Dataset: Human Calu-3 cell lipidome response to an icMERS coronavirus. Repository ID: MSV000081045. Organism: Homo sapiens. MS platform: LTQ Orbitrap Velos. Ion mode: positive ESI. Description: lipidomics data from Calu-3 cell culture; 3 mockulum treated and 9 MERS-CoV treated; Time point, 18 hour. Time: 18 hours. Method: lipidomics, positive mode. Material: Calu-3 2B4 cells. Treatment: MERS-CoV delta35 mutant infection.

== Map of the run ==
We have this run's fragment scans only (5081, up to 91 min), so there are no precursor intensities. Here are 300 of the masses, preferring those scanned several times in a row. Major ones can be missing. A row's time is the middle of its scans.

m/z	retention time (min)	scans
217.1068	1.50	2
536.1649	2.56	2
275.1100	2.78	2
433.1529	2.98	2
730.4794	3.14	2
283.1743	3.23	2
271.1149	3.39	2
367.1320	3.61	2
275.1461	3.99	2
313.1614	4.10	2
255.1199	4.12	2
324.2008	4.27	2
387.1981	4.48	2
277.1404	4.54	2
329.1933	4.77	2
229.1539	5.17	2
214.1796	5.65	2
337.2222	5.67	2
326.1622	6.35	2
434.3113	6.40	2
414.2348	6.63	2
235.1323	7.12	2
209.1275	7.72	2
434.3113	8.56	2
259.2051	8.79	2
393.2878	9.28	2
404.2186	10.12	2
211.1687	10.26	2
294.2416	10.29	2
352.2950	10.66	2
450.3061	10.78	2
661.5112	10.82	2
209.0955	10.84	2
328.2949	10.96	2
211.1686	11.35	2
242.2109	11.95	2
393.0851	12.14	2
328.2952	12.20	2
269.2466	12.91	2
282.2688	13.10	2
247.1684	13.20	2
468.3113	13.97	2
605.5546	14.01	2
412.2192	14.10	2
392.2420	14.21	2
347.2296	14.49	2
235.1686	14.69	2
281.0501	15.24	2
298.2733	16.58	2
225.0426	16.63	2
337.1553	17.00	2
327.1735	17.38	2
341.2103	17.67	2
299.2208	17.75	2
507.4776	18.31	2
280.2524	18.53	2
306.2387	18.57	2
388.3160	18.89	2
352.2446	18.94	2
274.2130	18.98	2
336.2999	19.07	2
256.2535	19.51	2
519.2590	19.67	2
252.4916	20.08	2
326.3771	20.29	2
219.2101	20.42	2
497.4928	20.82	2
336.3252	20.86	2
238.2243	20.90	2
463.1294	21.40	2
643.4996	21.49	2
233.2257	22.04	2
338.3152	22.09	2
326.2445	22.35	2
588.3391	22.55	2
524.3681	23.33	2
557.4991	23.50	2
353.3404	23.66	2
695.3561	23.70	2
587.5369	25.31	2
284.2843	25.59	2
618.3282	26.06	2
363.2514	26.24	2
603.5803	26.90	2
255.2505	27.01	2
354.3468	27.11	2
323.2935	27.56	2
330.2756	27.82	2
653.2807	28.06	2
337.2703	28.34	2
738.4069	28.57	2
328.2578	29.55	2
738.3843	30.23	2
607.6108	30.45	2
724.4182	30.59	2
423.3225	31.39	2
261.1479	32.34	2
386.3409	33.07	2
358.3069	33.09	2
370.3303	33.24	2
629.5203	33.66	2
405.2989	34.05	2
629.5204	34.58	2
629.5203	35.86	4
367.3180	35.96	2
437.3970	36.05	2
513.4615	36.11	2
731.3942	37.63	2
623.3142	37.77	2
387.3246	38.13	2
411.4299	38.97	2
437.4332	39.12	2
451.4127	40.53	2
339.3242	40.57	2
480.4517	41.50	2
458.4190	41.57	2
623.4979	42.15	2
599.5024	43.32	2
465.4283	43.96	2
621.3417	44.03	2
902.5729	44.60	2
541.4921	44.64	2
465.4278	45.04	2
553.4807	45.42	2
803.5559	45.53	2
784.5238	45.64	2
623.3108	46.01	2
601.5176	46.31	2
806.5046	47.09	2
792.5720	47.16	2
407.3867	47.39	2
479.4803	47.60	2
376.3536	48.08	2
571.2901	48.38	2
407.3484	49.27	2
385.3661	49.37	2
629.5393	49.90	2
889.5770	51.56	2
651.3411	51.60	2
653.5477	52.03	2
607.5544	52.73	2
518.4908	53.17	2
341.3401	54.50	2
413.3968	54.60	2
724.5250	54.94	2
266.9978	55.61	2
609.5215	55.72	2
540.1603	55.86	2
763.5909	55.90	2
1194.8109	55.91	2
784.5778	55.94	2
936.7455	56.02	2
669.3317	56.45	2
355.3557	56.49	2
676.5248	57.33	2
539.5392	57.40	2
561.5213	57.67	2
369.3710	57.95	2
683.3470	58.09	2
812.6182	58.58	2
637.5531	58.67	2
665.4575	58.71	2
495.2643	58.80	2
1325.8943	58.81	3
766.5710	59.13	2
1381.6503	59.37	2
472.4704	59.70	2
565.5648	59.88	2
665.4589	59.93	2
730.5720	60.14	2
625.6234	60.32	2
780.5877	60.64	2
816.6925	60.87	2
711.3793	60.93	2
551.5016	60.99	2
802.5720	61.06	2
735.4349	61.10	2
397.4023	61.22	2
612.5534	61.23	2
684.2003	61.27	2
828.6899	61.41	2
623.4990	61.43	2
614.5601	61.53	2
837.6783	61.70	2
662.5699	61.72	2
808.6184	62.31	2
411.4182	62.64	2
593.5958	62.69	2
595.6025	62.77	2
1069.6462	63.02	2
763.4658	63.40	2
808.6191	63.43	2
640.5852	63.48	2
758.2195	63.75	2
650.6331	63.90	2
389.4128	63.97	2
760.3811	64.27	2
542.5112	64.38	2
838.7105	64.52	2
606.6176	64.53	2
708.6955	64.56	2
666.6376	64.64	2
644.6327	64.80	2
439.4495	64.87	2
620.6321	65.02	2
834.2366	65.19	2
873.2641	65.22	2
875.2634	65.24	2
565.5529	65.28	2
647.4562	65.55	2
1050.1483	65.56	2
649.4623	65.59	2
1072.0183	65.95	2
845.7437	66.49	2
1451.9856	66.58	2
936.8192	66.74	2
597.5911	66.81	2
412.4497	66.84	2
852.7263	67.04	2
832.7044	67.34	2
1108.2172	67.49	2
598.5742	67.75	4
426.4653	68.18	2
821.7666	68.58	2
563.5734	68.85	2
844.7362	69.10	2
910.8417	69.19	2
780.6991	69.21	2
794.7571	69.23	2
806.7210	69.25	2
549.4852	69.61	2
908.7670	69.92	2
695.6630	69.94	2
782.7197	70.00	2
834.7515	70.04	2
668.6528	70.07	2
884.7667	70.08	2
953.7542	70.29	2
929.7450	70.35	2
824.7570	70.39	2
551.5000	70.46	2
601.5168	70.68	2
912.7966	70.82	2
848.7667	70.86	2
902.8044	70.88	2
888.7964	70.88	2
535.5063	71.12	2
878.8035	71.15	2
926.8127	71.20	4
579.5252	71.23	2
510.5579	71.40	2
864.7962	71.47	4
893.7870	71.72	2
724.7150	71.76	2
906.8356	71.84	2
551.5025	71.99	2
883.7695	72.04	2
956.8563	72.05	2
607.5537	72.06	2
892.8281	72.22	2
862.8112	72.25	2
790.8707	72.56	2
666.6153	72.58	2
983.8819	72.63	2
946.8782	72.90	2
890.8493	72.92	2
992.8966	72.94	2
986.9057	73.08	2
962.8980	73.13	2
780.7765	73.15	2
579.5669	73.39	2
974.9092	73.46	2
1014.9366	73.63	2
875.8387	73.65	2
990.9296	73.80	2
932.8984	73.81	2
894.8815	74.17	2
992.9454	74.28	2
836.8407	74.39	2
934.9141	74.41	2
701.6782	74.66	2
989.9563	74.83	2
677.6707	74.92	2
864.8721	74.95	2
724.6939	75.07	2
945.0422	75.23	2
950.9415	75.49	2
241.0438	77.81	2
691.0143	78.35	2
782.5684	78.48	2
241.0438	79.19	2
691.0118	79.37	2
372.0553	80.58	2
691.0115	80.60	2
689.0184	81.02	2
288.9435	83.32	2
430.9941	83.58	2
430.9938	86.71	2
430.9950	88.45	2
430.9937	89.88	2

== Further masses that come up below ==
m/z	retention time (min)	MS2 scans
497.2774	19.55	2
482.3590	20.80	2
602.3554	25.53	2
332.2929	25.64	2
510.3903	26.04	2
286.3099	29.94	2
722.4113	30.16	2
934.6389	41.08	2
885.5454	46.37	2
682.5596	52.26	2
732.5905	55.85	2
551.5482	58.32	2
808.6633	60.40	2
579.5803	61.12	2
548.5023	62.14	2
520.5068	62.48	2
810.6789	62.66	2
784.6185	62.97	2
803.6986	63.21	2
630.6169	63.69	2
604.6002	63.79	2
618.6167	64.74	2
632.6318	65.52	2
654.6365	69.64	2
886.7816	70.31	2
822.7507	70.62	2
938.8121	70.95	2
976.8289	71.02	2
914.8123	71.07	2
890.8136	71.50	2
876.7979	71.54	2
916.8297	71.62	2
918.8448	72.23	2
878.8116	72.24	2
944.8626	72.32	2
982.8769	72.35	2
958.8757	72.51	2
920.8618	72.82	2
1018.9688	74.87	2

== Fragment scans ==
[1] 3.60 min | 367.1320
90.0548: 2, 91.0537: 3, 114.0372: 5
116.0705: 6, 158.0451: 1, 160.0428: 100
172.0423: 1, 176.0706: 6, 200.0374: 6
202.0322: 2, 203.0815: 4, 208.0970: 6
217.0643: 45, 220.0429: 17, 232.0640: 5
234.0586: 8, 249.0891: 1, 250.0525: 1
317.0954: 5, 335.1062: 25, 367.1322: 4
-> Likely COC(=O)C(NC(=O)Cc1ccccc1)C1NC(C(=O)O)C(C)(C)S1 (C17H22N2O5S, [M+H]+). Likely class: Carboxylic acids and derivatives.
Possible structures for C17H22N2O5S [M+H]+ (probability):
  COC(=O)C(NC(=O)Cc1ccccc1)C1NC(C(=O)O)C(C)(C)S1: 0.72
  not listed: 0.28
Assigned peaks:
  114.0372 = C5H8NS+
  116.0705 = C5H10NO2+
  160.0428 = C6H10NO2S+
  176.0706 = C10H10NO2+
  200.0374 = C8H10NO3S+
  203.0815 = C11H11N2O2+
  208.0970 = C11H14NO3+
  220.0429 = C11H10NO2S+
  232.0640 = C9H14NO4S+
  234.0586 = C12H12NO2S+
  317.0954 = C16H17N2O3S+
  335.1062 = C16H19N2O4S+
  367.1322 = C17H23N2O5S+ precursor

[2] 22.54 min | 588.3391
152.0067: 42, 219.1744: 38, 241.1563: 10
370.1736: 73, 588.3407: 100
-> Likely CC(C)(C)c1cc(Cn2c(=O)[nH]c(=O)n(Cc3cc(C(C)(C)C)c(O)c(C(C)(C)C)c3)c2=O)cc(C(C)(C)C)c1O (C33H47N3O5, [M+Na]+). Likely class: Benzene and substituted derivatives.
Possible structures for C33H47N3O5 [M+Na]+ (probability):
  CC(C)(C)c1cc(Cn2c(=O)[nH]c(=O)n(Cc3cc(C(C)(C)C)c(O)c(C(C)(C)C)c3)c2=O)cc(C(C)(C)C)c1O: 0.75
  not listed: 0.25
Assigned peaks:
  152.0067 = C3H3N3NaO3+
  219.1744 = C15H23O+
  241.1563 = C15H22NaO+
  370.1736 = C18H25N3NaO4+
  588.3407 = C33H47N3NaO5+ precursor

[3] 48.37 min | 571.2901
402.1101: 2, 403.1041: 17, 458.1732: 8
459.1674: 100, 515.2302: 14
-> [M+Na]+ of C27H50O7P2; best candidate, uncertain: Belfosdil, CCCCOP(=O)(CC(CCOc1ccccc1)CP(=O)(OCCCC)OCCCC)OCCCC. Likely class: Organic phosphonic acids and derivatives.
Possible structures for C27H50O7P2 [M+Na]+ (probability):
  Belfosdil, CCCCOP(=O)(CC(CCOc1ccccc1)CP(=O)(OCCCC)OCCCC)OCCCC: 0.57
  not listed: 0.43
Assigned peaks:
  403.1041 = C15H26NaO7P2+
  459.1674 = C19H34NaO7P2+
  515.2302 = C23H42NaO7P2+

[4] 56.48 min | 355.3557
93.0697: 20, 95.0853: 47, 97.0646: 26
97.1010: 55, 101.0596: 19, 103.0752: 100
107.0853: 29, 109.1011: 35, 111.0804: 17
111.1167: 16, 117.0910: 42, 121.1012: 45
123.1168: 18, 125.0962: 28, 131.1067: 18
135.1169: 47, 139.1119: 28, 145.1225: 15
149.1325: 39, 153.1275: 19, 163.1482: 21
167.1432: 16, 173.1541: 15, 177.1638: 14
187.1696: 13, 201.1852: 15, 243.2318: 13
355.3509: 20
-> Tentatively Methyl behenate, CCCCCCCCCCCCCCCCCCCCCC(=O)OC or a related isomer (C23H46O2, [M+H]+). Likely class: Fatty Acyls.
Possible structures for C23H46O2 [M+H]+ (probability):
  Methyl behenate, CCCCCCCCCCCCCCCCCCCCCC(=O)OC: 0.41
  not listed: 0.59
Assigned peaks:
  93.0697 = C7H9+
  95.0853 = C7H11+
  97.0646 = C6H9O+
  97.1010 = C7H13+
  101.0596 = C5H9O2+
  103.0752 = C5H11O2+
  107.0853 = C8H11+
  109.1011 = C8H13+
  111.0804 = C7H11O+
  111.1167 = C8H15+
  117.0910 = C6H13O2+
  121.1012 = C9H13+
  123.1168 = C9H15+
  125.0962 = C8H13O+
  131.1067 = C7H15O2+
  135.1169 = C10H15+
  139.1119 = C9H15O+
  145.1225 = C8H17O2+
  149.1325 = C11H17+
  153.1275 = C10H17O+
  163.1482 = C12H19+
  167.1432 = C11H19O+
  173.1541 = C10H21O2+
  177.1638 = C13H21+
  187.1696 = C11H23O2+
  201.1852 = C12H25O2+
  243.2318 = C15H31O2+

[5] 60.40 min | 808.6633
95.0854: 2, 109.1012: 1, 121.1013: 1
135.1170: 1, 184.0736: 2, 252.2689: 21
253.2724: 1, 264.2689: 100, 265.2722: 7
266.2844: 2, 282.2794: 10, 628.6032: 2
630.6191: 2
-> Level 3: HexCer 18:1;O2/24:2 | C48H89NO8 | [M+H]+.
Assigned peaks:
  252.2689 = C17H34N+
  264.2689 = C18H34N+
  282.2794 = C18H36NO+

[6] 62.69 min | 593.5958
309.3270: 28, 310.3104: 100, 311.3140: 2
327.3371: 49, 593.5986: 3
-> [M+H]+ of C38H76N2O2; probably CCCCCCCCCCCCCCCCCC(=O)NCCNC(=O)CCCCCCCCCCCCCCCCC or a near isomer. Likely class: Fatty Acyls.
Assigned peaks:
  309.3270 = C20H41N2+
  310.3104 = C20H40NO+
  327.3371 = C20H43N2O+
  593.5986 = C38H77N2O2+ precursor

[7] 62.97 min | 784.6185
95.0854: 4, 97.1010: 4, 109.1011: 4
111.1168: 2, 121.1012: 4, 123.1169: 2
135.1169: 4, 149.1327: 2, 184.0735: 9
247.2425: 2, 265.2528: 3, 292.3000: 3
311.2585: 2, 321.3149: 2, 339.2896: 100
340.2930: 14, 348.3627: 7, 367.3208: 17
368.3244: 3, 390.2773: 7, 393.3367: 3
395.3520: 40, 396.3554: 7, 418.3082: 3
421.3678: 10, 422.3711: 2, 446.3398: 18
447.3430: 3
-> [M+H]+ of PE O-40:3, C45H86NO7P.
Assigned peaks:
  95.0854 = C7H11+
  184.0735 = C5H15NO4P+
  339.2896 = C21H39O3+
  348.3627 = C24H46N+
  367.3208 = C23H43O3+
  390.2773 = C20H41NO4P+
  395.3520 = C25H47O3+
  421.3678 = C27H49O3+
  446.3398 = C24H49NO4P+

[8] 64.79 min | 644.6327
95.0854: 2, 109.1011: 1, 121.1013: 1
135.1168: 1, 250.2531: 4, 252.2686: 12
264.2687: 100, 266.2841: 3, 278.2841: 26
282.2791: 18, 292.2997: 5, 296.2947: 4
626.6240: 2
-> Fragments are those of a ceramide. Mass fits Cer 18:1;O2/25:1, C43H83NO3, as [M+H-H2O]+. Double-bond positions are not determined.
Assigned peaks:
  252.2686 = C17H34N+
  264.2687 = C18H34N+
  278.2841 = C19H36N+
  282.2791 = C18H36NO+
  292.2997 = C20H38N+
  296.2947 = C19H38NO+

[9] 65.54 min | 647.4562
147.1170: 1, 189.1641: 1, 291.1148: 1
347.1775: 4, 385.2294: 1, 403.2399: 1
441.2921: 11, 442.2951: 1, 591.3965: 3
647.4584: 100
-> [M+H]+ of C42H63O3P; best candidate, uncertain: Irgafos 168, CC(C)(C)c1ccc(OP(Oc2ccc(C(C)(C)C)cc2C(C)(C)C)Oc2ccc(C(C)(C)C)cc2C(C)(C)C)c(C(C)(C)C)c1. Likely class: Benzene and substituted derivatives.
Possible structures for C42H63O3P [M+H]+ (probability):
  Irgafos 168, CC(C)(C)c1ccc(OP(Oc2ccc(C(C)(C)C)cc2C(C)(C)C)Oc2ccc(C(C)(C)C)cc2C(C)(C)C)c(C(C)(C)C)c1: 0.61
  tris(3,5-ditert-butylphenyl) phosphite, CC(C)(C)c1cc(OP(Oc2cc(C(C)(C)C)cc(C(C)(C)C)c2)Oc2cc(C(C)(C)C)cc(C(C)(C)C)c2)cc(C(C)(C)C)c1: 0.07
  not listed: 0.32
Assigned peaks:
  147.1170 = C11H15+
  189.1641 = C14H21+
  291.1148 = C16H20O3P+
  347.1775 = C20H28O3P+
  403.2399 = C24H36O3P+
  591.3965 = C38H56O3P+
  647.4584 = C42H64O3P+ precursor

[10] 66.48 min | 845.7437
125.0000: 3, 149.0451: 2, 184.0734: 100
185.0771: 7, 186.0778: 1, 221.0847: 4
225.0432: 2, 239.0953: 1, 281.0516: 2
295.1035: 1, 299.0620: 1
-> sphingomyelin; SM 44:0;O2; C49H101N2O6P; [M+H]+.
Assigned peaks:
  184.0734 = C5H15NO4P+

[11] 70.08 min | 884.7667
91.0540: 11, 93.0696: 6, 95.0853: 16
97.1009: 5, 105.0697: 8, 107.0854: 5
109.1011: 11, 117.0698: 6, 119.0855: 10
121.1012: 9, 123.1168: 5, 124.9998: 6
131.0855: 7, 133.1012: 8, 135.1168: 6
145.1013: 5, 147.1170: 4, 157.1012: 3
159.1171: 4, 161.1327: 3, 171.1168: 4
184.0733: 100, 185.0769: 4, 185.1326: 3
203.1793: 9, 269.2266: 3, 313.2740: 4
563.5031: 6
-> TG 53:5, C56H98O6, [M+NH4]+ (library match). (triacylglycerol).
Assigned peaks:
  91.0540 = C7H7+
  93.0696 = C7H9+
  95.0853 = C7H11+
  97.1009 = C7H13+
  105.0697 = C8H9+
  107.0854 = C8H11+
  109.1011 = C8H13+
  117.0698 = C9H9+
  119.0855 = C9H11+
  121.1012 = C9H13+
  123.1168 = C9H15+
  131.0855 = C10H11+
  133.1012 = C10H13+
  135.1168 = C10H15+
  145.1013 = C11H13+
  147.1170 = C11H15+
  157.1012 = C12H13+
  159.1171 = C12H15+
  161.1327 = C12H17+
  171.1168 = C13H15+
  185.1326 = C14H17+
  203.1793 = C15H23+
  269.2266 = C20H29+
  313.2740 = C19H37O3+
  563.5031 = C36H67O4+

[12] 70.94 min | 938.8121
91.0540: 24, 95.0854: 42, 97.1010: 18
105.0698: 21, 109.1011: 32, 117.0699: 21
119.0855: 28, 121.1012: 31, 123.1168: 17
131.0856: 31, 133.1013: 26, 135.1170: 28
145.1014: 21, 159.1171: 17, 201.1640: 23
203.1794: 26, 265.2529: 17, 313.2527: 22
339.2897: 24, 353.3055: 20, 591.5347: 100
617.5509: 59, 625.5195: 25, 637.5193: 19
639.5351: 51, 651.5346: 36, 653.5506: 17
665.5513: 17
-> Lipid: TG 57:6 (C60H104O6, [M+NH4]+). Sum composition; the individual chains are not resolved.
Assigned peaks:
  91.0540 = C7H7+
  95.0854 = C7H11+
  97.1010 = C7H13+
  105.0698 = C8H9+
  109.1011 = C8H13+
  117.0699 = C9H9+
  119.0855 = C9H11+
  121.1012 = C9H13+
  123.1168 = C9H15+
  131.0856 = C10H11+
  133.1013 = C10H13+
  135.1170 = C10H15+
  145.1014 = C11H13+
  159.1171 = C12H15+
  201.1640 = C15H21+
  203.1794 = C15H23+
  265.2529 = C18H33O+
  313.2527 = C22H33O+
  339.2897 = C21H39O3+
  353.3055 = C22H41O3+
  591.5347 = C38H71O4+
  617.5509 = C40H73O4+
  625.5195 = C41H69O4+
  637.5193 = C42H69O4+
  639.5351 = C42H71O4+
  651.5346 = C43H71O4+
  653.5506 = C43H73O4+
  665.5513 = C44H73O4+

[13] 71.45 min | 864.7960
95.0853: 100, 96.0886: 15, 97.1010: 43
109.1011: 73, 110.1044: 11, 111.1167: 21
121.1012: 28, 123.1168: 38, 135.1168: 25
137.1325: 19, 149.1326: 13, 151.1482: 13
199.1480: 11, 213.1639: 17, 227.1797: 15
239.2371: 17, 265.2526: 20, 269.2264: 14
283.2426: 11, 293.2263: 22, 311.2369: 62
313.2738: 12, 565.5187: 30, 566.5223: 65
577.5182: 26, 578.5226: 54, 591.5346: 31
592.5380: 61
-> Lipid: TG 51:1 (C54H102O6, [M+NH4]+).
Assigned peaks:
  95.0853 = C7H11+
  97.1010 = C7H13+
  109.1011 = C8H13+
  111.1167 = C8H15+
  121.1012 = C9H13+
  123.1168 = C9H15+
  135.1168 = C10H15+
  137.1325 = C10H17+
  149.1326 = C11H17+
  151.1482 = C11H19+
  199.1480 = C15H19+
  213.1639 = C16H21+
  227.1797 = C17H23+
  239.2371 = C16H31O+
  265.2526 = C18H33O+
  269.2264 = C20H29+
  283.2426 = C21H31+
  293.2263 = C22H29+
  311.2369 = C22H31O+
  313.2738 = C19H37O3+
  565.5187 = C36H69O4+
  577.5182 = C37H69O4+
  591.5346 = C38H71O4+

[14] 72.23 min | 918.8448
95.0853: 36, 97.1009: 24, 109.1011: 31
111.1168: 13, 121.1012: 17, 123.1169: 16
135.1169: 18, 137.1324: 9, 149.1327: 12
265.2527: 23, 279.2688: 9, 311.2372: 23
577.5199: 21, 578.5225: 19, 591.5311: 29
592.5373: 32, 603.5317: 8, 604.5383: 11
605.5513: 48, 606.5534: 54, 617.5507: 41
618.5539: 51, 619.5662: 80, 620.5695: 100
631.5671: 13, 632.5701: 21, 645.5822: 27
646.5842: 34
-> [M+NH4]+ of TG 55:2, C58H108O6 (rule-based lipid annotation).
Assigned peaks:
  95.0853 = C7H11+
  97.1009 = C7H13+
  109.1011 = C8H13+
  111.1168 = C8H15+
  121.1012 = C9H13+
  123.1169 = C9H15+
  135.1169 = C10H15+
  137.1324 = C10H17+
  149.1327 = C11H17+
  265.2527 = C18H33O+
  279.2688 = C19H35O+
  311.2372 = C22H31O+
  577.5199 = C37H69O4+
  605.5513 = C39H73O4+
  617.5507 = C40H73O4+
  619.5662 = C40H75O4+
  631.5671 = C41H75O4+
  645.5822 = C42H77O4+

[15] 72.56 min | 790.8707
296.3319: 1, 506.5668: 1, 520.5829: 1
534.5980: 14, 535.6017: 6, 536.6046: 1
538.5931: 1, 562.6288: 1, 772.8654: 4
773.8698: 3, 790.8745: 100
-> Tentatively N,N-dioctadecyloctadecan-1-amine oxide, CCCCCCCCCCCCCCCCCC[N+]([O-])(CCCCCCCCCCCCCCCCCC)CCCCCCCCCCCCCCCCCC or a related isomer (C54H111NO, [M+H]+).
Assigned peaks:
  296.3319 = C20H42N+
  506.5668 = C35H72N+
  520.5829 = C36H74N+
  534.5980 = C37H76N+
  538.5931 = C36H76NO+
  562.6288 = C39H80N+
  772.8654 = C54H110N+
  790.8745 = C54H112NO+ precursor

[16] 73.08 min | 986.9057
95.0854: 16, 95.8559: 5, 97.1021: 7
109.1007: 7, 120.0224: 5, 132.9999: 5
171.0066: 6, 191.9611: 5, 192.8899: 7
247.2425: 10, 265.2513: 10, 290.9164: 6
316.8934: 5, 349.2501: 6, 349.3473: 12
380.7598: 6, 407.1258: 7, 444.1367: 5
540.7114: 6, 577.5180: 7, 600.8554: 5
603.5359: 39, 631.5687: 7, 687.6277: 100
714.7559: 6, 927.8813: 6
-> Lipid: TG 60:3 (C63H116O6, [M+NH4]+).
Assigned peaks:
  95.0854 = C7H11+
  97.1021 = C7H13+
  109.1007 = C8H13+
  247.2425 = C18H31+
  349.3473 = C24H45O+
  577.5180 = C37H69O4+
  603.5359 = C39H71O4+
  631.5687 = C41H75O4+
  687.6277 = C45H83O4+

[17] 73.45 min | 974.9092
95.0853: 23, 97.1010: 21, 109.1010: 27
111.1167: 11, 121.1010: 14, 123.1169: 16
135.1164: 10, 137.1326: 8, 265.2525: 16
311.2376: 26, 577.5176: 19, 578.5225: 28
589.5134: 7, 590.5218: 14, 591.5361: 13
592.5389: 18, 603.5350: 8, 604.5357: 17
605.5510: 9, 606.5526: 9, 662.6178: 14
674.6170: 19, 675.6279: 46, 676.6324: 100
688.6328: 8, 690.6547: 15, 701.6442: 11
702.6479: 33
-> Level 3: TG 59:2 | C62H116O6 | [M+NH4]+. Only the total of carbons and double bonds is known.
Assigned peaks:
  95.0853 = C7H11+
  97.1010 = C7H13+
  109.1010 = C8H13+
  111.1167 = C8H15+
  121.1010 = C9H13+
  123.1169 = C9H15+
  135.1164 = C10H15+
  137.1326 = C10H17+
  265.2525 = C18H33O+
  311.2376 = C22H31O+
  577.5176 = C37H69O4+
  591.5361 = C38H71O4+
  603.5350 = C39H71O4+
  605.5510 = C39H73O4+
  675.6279 = C44H83O4+
  701.6442 = C46H85O4+

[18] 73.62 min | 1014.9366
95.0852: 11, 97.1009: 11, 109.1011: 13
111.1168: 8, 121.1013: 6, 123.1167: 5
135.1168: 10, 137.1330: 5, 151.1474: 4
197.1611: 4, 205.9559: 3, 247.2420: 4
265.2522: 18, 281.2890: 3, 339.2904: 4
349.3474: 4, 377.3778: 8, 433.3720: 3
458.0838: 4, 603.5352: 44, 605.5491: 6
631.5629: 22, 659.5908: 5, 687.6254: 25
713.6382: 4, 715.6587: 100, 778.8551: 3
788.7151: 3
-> triacylglycerol; TG 62:3; C65H120O6; [M+NH4]+. Only the total of carbons and double bonds is known.
Assigned peaks:
  95.0852 = C7H11+
  97.1009 = C7H13+
  109.1011 = C8H13+
  111.1168 = C8H15+
  121.1013 = C9H13+
  123.1167 = C9H15+
  135.1168 = C10H15+
  137.1330 = C10H17+
  151.1474 = C11H19+
  247.2420 = C18H31+
  265.2522 = C18H33O+
  339.2904 = C21H39O3+
  349.3474 = C24H45O+
  377.3778 = C26H49O+
  603.5352 = C39H71O4+
  605.5491 = C39H73O4+
  715.6587 = C47H87O4+

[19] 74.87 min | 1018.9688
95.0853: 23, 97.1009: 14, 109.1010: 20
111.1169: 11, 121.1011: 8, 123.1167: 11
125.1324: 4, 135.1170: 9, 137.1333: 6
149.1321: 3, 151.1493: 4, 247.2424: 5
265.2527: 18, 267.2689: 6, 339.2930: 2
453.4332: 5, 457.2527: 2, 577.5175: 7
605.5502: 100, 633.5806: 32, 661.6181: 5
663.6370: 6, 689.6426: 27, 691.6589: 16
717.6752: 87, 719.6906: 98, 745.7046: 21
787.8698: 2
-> [M+NH4]+ of TG 62:1, C65H124O6 (rule-based lipid annotation).
Assigned peaks:
  95.0853 = C7H11+
  97.1009 = C7H13+
  109.1010 = C8H13+
  111.1169 = C8H15+
  121.1011 = C9H13+
  123.1167 = C9H15+
  135.1170 = C10H15+
  137.1333 = C10H17+
  247.2424 = C18H31+
  265.2527 = C18H33O+
  267.2689 = C18H35O+
  577.5175 = C37H69O4+
  605.5502 = C39H73O4+
  633.5806 = C41H77O4+
  689.6426 = C45H85O4+
  691.6589 = C45H87O4+
  717.6752 = C47H89O4+
  719.6906 = C47H91O4+
  745.7046 = C49H93O4+

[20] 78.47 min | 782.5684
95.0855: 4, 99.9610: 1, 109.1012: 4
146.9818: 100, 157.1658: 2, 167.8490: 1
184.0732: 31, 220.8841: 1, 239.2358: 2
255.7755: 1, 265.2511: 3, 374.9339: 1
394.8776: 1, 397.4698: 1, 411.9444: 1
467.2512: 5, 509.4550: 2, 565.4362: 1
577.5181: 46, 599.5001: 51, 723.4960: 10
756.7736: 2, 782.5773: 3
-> [M+Na]+ of PC 34:1, C42H82NO8P.
Assigned peaks:
  146.9818 = C2H5NaO4P+
  599.5001 = C37H68NaO4+
  723.4960 = C39H73NaO8P+

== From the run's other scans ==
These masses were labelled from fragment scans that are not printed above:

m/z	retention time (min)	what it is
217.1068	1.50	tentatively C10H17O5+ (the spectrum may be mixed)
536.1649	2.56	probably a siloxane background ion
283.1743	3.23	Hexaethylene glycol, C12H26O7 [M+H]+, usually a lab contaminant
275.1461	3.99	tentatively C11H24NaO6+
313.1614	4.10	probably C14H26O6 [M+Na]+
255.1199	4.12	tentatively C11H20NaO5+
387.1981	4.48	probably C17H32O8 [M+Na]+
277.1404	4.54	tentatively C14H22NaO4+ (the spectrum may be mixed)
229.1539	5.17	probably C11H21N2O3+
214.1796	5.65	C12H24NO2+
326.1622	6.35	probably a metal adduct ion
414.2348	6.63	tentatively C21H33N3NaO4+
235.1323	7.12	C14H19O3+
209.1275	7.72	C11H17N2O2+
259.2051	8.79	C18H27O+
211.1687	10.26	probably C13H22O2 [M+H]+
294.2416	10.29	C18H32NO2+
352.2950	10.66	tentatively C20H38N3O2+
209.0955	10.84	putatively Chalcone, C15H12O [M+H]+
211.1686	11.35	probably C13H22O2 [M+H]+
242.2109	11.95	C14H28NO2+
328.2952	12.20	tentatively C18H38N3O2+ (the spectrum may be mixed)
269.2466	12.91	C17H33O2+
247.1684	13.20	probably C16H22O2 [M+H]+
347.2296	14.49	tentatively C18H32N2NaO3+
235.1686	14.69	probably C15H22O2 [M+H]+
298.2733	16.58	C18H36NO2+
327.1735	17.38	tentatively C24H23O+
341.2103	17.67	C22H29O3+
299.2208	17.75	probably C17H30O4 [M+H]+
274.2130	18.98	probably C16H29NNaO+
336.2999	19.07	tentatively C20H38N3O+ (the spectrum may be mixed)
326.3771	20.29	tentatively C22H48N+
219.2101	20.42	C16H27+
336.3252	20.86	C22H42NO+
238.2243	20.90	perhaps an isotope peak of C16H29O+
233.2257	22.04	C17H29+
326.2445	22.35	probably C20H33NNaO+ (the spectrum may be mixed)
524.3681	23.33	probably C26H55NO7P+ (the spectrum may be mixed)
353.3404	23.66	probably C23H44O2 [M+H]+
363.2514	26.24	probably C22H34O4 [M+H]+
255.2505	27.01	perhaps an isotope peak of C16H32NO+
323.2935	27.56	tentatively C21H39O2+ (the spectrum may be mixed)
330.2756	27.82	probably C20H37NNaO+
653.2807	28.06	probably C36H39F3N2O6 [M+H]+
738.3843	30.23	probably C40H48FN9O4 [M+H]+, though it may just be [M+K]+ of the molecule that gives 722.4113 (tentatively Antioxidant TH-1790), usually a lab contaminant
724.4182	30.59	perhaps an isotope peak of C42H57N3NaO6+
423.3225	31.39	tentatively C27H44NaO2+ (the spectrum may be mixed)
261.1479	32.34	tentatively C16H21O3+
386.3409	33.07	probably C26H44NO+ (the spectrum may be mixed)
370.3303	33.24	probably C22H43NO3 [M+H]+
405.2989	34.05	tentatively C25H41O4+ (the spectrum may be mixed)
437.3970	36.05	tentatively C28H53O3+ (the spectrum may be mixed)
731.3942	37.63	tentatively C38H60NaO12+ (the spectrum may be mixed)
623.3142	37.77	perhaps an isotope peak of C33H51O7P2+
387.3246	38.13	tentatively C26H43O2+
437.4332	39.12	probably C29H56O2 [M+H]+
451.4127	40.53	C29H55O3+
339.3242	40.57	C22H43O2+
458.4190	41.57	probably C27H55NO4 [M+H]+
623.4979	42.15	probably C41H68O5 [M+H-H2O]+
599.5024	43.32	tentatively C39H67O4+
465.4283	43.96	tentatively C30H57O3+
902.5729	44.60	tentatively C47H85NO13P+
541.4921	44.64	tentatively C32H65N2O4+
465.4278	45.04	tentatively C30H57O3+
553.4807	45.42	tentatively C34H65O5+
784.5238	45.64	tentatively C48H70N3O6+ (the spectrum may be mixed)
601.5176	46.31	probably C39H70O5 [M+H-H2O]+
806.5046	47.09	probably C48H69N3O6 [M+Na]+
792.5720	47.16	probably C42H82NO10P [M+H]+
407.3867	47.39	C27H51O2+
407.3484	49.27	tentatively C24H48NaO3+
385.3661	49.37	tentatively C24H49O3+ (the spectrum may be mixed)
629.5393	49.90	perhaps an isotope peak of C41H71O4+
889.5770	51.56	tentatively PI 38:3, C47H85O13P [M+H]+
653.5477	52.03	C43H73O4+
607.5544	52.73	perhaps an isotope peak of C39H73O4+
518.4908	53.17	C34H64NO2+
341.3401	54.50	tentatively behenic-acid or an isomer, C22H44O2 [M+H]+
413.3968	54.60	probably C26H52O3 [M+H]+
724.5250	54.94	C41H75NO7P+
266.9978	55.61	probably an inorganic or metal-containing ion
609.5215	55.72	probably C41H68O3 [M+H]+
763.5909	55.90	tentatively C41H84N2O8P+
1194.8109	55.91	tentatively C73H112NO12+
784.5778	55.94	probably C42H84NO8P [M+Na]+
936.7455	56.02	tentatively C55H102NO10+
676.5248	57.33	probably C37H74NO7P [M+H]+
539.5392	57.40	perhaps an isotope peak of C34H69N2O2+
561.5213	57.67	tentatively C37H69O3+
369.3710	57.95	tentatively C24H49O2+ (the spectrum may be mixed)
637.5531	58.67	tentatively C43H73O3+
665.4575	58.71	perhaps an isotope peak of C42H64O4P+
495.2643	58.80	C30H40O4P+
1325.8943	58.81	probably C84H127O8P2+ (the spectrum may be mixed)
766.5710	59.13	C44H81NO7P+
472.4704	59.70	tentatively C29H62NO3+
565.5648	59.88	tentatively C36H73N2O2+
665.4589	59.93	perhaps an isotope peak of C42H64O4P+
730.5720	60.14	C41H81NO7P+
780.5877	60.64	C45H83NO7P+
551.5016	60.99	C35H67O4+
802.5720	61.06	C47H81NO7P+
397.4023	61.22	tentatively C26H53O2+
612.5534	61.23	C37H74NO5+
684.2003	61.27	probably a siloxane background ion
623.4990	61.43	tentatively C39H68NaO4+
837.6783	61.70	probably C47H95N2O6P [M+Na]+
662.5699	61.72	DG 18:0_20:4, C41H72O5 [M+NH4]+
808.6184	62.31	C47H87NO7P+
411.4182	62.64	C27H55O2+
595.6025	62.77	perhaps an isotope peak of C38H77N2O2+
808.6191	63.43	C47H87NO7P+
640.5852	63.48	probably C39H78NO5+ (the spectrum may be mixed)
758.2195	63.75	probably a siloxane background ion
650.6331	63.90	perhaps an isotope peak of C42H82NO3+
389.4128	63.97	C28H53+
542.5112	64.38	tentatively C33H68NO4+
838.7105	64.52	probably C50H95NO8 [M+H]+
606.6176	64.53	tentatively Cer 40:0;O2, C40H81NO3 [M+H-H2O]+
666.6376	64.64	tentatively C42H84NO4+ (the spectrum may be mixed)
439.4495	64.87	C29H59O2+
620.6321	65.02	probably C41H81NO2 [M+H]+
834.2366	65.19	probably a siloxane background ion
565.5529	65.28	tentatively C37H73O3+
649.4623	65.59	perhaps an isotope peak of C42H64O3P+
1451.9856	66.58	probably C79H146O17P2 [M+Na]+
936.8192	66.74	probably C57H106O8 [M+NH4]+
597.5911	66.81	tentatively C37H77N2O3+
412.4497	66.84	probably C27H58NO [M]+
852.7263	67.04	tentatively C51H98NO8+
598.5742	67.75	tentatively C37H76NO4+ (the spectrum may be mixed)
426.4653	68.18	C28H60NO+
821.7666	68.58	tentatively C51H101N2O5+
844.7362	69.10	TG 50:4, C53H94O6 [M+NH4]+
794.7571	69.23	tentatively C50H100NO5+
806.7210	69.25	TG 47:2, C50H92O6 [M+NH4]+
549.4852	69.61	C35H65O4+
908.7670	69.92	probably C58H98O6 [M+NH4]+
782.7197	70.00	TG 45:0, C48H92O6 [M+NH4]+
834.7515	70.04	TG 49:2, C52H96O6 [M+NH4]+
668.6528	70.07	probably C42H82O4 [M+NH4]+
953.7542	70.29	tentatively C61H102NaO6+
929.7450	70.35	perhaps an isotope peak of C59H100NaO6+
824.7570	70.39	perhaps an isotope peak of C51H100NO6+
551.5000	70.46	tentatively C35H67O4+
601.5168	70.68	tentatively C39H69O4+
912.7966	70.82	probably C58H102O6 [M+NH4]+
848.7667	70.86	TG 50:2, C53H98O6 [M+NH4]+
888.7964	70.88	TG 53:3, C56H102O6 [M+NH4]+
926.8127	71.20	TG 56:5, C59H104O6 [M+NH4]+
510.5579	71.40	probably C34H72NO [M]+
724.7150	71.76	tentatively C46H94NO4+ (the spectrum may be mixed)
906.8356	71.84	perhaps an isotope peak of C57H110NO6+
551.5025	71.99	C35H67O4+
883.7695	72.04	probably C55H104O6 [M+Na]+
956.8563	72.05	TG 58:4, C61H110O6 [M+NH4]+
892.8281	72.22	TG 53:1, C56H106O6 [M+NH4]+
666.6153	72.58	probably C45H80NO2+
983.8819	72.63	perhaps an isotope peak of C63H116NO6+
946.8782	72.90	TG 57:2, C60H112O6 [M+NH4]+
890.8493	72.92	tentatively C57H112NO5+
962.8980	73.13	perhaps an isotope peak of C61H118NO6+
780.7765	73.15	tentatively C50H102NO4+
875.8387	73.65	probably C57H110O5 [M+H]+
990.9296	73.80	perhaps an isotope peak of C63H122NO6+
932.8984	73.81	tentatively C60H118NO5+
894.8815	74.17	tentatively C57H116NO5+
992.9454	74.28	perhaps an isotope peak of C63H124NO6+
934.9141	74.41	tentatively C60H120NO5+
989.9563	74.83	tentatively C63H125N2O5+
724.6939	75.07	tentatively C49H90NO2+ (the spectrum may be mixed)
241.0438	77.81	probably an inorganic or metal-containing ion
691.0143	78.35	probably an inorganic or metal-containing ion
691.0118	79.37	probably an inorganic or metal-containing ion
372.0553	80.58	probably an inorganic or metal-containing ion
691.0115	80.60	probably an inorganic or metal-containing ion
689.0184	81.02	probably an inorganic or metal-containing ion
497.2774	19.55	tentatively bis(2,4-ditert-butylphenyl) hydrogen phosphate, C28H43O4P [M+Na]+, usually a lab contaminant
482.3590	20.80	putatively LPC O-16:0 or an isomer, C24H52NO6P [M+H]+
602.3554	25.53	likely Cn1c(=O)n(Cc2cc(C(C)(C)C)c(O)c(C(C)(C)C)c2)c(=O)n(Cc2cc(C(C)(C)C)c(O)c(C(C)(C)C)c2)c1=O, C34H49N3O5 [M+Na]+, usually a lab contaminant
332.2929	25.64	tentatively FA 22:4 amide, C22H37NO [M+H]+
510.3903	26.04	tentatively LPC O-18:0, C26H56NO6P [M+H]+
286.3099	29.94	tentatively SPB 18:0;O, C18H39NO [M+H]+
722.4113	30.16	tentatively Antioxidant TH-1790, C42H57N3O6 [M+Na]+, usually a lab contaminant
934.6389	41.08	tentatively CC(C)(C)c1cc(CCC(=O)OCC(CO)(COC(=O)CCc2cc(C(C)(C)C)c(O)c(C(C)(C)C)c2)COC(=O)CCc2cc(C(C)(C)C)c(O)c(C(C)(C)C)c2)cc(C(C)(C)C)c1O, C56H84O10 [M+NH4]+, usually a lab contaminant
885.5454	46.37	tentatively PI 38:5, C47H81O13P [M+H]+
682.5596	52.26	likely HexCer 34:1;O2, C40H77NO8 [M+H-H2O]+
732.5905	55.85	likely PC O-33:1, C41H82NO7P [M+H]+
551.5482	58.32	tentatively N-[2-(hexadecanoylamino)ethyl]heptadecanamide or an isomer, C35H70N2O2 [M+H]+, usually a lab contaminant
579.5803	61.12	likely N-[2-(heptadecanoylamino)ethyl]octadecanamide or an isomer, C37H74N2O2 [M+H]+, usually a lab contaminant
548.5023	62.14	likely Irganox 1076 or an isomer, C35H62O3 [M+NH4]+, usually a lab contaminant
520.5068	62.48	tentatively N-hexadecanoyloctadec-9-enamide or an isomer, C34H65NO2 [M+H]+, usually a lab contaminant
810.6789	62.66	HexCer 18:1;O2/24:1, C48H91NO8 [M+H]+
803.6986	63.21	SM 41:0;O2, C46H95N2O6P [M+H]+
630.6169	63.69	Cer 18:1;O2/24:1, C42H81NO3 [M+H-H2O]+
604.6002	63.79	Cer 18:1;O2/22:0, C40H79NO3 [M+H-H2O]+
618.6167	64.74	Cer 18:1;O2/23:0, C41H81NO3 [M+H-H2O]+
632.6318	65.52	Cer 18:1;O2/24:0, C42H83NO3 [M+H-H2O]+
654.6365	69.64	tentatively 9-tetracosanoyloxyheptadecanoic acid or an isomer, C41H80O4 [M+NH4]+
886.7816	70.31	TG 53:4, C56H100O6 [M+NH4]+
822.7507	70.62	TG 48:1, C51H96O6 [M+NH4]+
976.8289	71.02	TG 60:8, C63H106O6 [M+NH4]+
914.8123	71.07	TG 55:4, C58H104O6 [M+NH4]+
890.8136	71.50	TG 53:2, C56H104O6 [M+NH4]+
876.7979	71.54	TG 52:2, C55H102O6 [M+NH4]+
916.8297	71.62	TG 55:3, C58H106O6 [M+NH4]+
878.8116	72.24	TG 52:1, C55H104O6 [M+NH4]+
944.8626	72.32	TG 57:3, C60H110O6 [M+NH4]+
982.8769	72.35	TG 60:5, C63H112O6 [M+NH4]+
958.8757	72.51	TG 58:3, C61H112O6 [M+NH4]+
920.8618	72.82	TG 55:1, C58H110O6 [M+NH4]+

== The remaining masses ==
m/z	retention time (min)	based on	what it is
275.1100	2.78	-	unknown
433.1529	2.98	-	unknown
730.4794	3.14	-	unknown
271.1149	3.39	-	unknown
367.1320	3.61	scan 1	likely COC(=O)C(NC(=O)Cc1ccccc1)C1NC(C(=O)O)C(C)(C)S1, C17H22N2O5S [M+H]+
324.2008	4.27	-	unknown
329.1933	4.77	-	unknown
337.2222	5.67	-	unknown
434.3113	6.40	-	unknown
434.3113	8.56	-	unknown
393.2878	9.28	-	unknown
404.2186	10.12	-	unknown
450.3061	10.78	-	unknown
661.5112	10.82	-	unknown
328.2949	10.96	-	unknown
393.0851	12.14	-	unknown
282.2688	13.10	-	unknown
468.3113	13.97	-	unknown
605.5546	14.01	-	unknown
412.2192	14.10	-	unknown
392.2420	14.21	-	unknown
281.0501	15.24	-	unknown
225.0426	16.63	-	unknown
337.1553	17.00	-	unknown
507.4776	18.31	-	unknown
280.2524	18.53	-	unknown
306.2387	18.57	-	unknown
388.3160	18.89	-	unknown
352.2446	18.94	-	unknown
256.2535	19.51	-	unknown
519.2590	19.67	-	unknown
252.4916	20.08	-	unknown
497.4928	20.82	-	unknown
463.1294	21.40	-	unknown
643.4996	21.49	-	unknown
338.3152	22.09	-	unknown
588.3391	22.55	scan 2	likely CC(C)(C)c1cc(Cn2c(=O)[nH]c(=O)n(Cc3cc(C(C)(C)C)c(O)c(C(C)(C)C)c3)c2=O)cc(C(C)(C)C)c1O, C33H47N3O5 [M+Na]+, usually a lab contaminant
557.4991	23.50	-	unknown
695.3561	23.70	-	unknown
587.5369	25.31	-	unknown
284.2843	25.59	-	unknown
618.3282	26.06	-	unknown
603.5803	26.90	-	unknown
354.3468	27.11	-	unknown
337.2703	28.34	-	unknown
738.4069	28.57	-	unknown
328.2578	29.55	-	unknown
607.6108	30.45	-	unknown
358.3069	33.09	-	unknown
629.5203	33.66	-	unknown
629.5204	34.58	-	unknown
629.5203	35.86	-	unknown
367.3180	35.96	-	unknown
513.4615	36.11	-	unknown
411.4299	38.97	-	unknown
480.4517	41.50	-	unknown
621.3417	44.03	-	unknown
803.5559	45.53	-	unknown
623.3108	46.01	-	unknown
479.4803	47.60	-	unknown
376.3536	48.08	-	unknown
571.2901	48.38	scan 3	tentatively Belfosdil, C27H50O7P2 [M+Na]+
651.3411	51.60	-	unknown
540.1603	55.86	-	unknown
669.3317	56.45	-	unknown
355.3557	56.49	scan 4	tentatively Methyl behenate or an isomer, C23H46O2 [M+H]+
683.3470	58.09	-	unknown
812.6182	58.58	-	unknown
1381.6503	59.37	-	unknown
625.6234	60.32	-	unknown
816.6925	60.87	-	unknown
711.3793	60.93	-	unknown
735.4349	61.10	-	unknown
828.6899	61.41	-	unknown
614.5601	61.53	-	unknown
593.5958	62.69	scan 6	likely CCCCCCCCCCCCCCCCCC(=O)NCCNC(=O)CCCCCCCCCCCCCCCCC or an isomer, C38H76N2O2 [M+H]+, usually a lab contaminant
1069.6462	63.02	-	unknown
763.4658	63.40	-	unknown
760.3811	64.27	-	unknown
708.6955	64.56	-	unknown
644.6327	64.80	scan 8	Cer 18:1;O2/25:1, C43H83NO3 [M+H-H2O]+
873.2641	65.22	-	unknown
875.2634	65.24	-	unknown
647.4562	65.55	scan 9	tentatively Irgafos 168, C42H63O3P [M+H]+, usually a lab contaminant
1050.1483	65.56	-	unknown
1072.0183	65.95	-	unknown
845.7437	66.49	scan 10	SM 44:0;O2, C49H101N2O6P [M+H]+
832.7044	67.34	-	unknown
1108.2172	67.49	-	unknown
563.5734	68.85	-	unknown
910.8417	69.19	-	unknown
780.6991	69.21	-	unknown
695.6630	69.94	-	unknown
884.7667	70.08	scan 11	putatively TG 53:5, C56H98O6 [M+NH4]+
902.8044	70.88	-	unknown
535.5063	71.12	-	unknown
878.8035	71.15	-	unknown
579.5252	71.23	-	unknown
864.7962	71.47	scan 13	TG 51:1, C54H102O6 [M+NH4]+
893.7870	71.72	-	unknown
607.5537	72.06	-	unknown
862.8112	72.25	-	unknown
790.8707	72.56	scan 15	tentatively N,N-dioctadecyloctadecan-1-amine oxide or an isomer, C54H111NO [M+H]+, usually a lab contaminant
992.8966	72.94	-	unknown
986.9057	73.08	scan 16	TG 60:3, C63H116O6 [M+NH4]+
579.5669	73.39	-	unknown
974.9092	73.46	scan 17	TG 59:2, C62H116O6 [M+NH4]+
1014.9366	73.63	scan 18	TG 62:3, C65H120O6 [M+NH4]+
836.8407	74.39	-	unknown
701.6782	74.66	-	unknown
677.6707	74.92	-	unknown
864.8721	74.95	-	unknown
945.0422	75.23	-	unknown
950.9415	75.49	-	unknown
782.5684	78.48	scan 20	PC 34:1, C42H82NO8P [M+Na]+
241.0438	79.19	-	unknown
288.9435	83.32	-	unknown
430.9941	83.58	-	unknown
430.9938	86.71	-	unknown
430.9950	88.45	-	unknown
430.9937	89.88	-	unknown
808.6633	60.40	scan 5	HexCer 18:1;O2/24:2, C48H89NO8 [M+H]+
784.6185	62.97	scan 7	PE O-40:3, C45H86NO7P [M+H]+
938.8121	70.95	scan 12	TG 57:6, C60H104O6 [M+NH4]+
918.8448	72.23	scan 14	TG 55:2, C58H108O6 [M+NH4]+
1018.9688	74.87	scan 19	TG 62:1, C65H124O6 [M+NH4]+

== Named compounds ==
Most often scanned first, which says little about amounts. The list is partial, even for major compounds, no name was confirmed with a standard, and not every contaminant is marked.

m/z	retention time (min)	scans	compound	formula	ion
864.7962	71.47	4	TG 51:1	C54H102O6	[M+NH4]+
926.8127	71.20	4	TG 56:5	C59H104O6	[M+NH4]+
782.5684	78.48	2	PC 34:1	C42H82NO8P	[M+Na]+
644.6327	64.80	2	Cer 18:1;O2/25:1	C43H83NO3	[M+H-H2O]+
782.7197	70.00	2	TG 45:0	C48H92O6	[M+NH4]+
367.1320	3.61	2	likely COC(=O)C(NC(=O)Cc1ccccc1)C1NC(C(=O)O)C(C)(C)S1	C17H22N2O5S	[M+H]+
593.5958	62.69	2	likely CCCCCCCCCCCCCCCCCC(=O)NCCNC(=O)CCCCCCCCCCCCCCCCC or an isomer, usually a lab contaminant	C38H76N2O2	[M+H]+
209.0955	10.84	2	putatively Chalcone	C15H12O	[M+H]+
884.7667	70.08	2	putatively TG 53:5	C56H98O6	[M+NH4]+
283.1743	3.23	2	Hexaethylene glycol, usually a lab contaminant	C12H26O7	[M+H]+
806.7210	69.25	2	TG 47:2	C50H92O6	[M+NH4]+
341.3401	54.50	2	tentatively behenic-acid or an isomer	C22H44O2	[M+H]+
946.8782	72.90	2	TG 57:2	C60H112O6	[M+NH4]+
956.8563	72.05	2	TG 58:4	C61H110O6	[M+NH4]+
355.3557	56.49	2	tentatively Methyl behenate or an isomer	C23H46O2	[M+H]+
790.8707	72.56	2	tentatively N,N-dioctadecyloctadecan-1-amine oxide or an isomer, usually a lab contaminant	C54H111NO	[M+H]+
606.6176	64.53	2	tentatively Cer 40:0;O2	C40H81NO3	[M+H-H2O]+
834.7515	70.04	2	TG 49:2	C52H96O6	[M+NH4]+
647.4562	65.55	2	tentatively Irgafos 168, usually a lab contaminant	C42H63O3P	[M+H]+
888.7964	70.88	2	TG 53:3	C56H102O6	[M+NH4]+
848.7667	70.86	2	TG 50:2	C53H98O6	[M+NH4]+
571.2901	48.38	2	tentatively Belfosdil	C27H50O7P2	[M+Na]+
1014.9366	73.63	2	TG 62:3	C65H120O6	[M+NH4]+
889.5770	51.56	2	tentatively PI 38:3	C47H85O13P	[M+H]+
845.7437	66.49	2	SM 44:0;O2	C49H101N2O6P	[M+H]+
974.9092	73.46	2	TG 59:2	C62H116O6	[M+NH4]+
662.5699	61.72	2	DG 18:0_20:4	C41H72O5	[M+NH4]+
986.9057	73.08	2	TG 60:3	C63H116O6	[M+NH4]+
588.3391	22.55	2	likely CC(C)(C)c1cc(Cn2c(=O)[nH]c(=O)n(Cc3cc(C(C)(C)C)c(O)c(C(C)(C)C)c3)c2=O)cc(C(C)(C)C)c1O, usually a lab contaminant	C33H47N3O5	[M+Na]+
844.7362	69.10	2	TG 50:4	C53H94O6	[M+NH4]+
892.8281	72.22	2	TG 53:1	C56H106O6	[M+NH4]+
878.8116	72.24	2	TG 52:1	C55H104O6	[M+NH4]+
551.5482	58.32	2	tentatively N-[2-(hexadecanoylamino)ethyl]heptadecanamide or an isomer, usually a lab contaminant	C35H70N2O2	[M+H]+
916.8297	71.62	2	TG 55:3	C58H106O6	[M+NH4]+
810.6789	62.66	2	HexCer 18:1;O2/24:1	C48H91NO8	[M+H]+
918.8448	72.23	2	TG 55:2	C58H108O6	[M+NH4]+
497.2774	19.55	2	tentatively bis(2,4-ditert-butylphenyl) hydrogen phosphate, usually a lab contaminant	C28H43O4P	[M+Na]+
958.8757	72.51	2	TG 58:3	C61H112O6	[M+NH4]+
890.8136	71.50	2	TG 53:2	C56H104O6	[M+NH4]+
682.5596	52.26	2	likely HexCer 34:1;O2	C40H77NO8	[M+H-H2O]+
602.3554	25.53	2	likely Cn1c(=O)n(Cc2cc(C(C)(C)C)c(O)c(C(C)(C)C)c2)c(=O)n(Cc2cc(C(C)(C)C)c(O)c(C(C)(C)C)c2)c1=O, usually a lab contaminant	C34H49N3O5	[M+Na]+
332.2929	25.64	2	tentatively FA 22:4 amide	C22H37NO	[M+H]+
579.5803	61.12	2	likely N-[2-(heptadecanoylamino)ethyl]octadecanamide or an isomer, usually a lab contaminant	C37H74N2O2	[M+H]+
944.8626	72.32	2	TG 57:3	C60H110O6	[M+NH4]+
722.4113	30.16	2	tentatively Antioxidant TH-1790, usually a lab contaminant	C42H57N3O6	[M+Na]+
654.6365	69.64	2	tentatively 9-tetracosanoyloxyheptadecanoic acid or an isomer	C41H80O4	[M+NH4]+
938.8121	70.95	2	TG 57:6	C60H104O6	[M+NH4]+
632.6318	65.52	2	Cer 18:1;O2/24:0	C42H83NO3	[M+H-H2O]+
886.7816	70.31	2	TG 53:4	C56H100O6	[M+NH4]+
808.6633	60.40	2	HexCer 18:1;O2/24:2	C48H89NO8	[M+H]+
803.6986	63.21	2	SM 41:0;O2	C46H95N2O6P	[M+H]+
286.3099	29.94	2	tentatively SPB 18:0;O	C18H39NO	[M+H]+
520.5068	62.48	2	tentatively N-hexadecanoyloctadec-9-enamide or an isomer, usually a lab contaminant	C34H65NO2	[M+H]+
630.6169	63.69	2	Cer 18:1;O2/24:1	C42H81NO3	[M+H-H2O]+
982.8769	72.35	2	TG 60:5	C63H112O6	[M+NH4]+
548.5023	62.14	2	likely Irganox 1076 or an isomer, usually a lab contaminant	C35H62O3	[M+NH4]+
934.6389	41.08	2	tentatively CC(C)(C)c1cc(CCC(=O)OCC(CO)(COC(=O)CCc2cc(C(C)(C)C)c(O)c(C(C)(C)C)c2)COC(=O)CCc2cc(C(C)(C)C)c(O)c(C(C)(C)C)c2)cc(C(C)(C)C)c1O, usually a lab contaminant	C56H84O10	[M+NH4]+
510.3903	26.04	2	tentatively LPC O-18:0	C26H56NO6P	[M+H]+
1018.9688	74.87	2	TG 62:1	C65H124O6	[M+NH4]+
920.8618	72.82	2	TG 55:1	C58H110O6	[M+NH4]+
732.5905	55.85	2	likely PC O-33:1	C41H82NO7P	[M+H]+
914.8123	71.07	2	TG 55:4	C58H104O6	[M+NH4]+
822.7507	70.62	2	TG 48:1	C51H96O6	[M+NH4]+
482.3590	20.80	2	putatively LPC O-16:0 or an isomer	C24H52NO6P	[M+H]+
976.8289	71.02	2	TG 60:8	C63H106O6	[M+NH4]+
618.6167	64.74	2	Cer 18:1;O2/23:0	C41H81NO3	[M+H-H2O]+
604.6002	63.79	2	Cer 18:1;O2/22:0	C40H79NO3	[M+H-H2O]+
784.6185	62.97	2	PE O-40:3	C45H86NO7P	[M+H]+
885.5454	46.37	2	tentatively PI 38:5	C47H81O13P	[M+H]+
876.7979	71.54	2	TG 52:2	C55H102O6	[M+NH4]+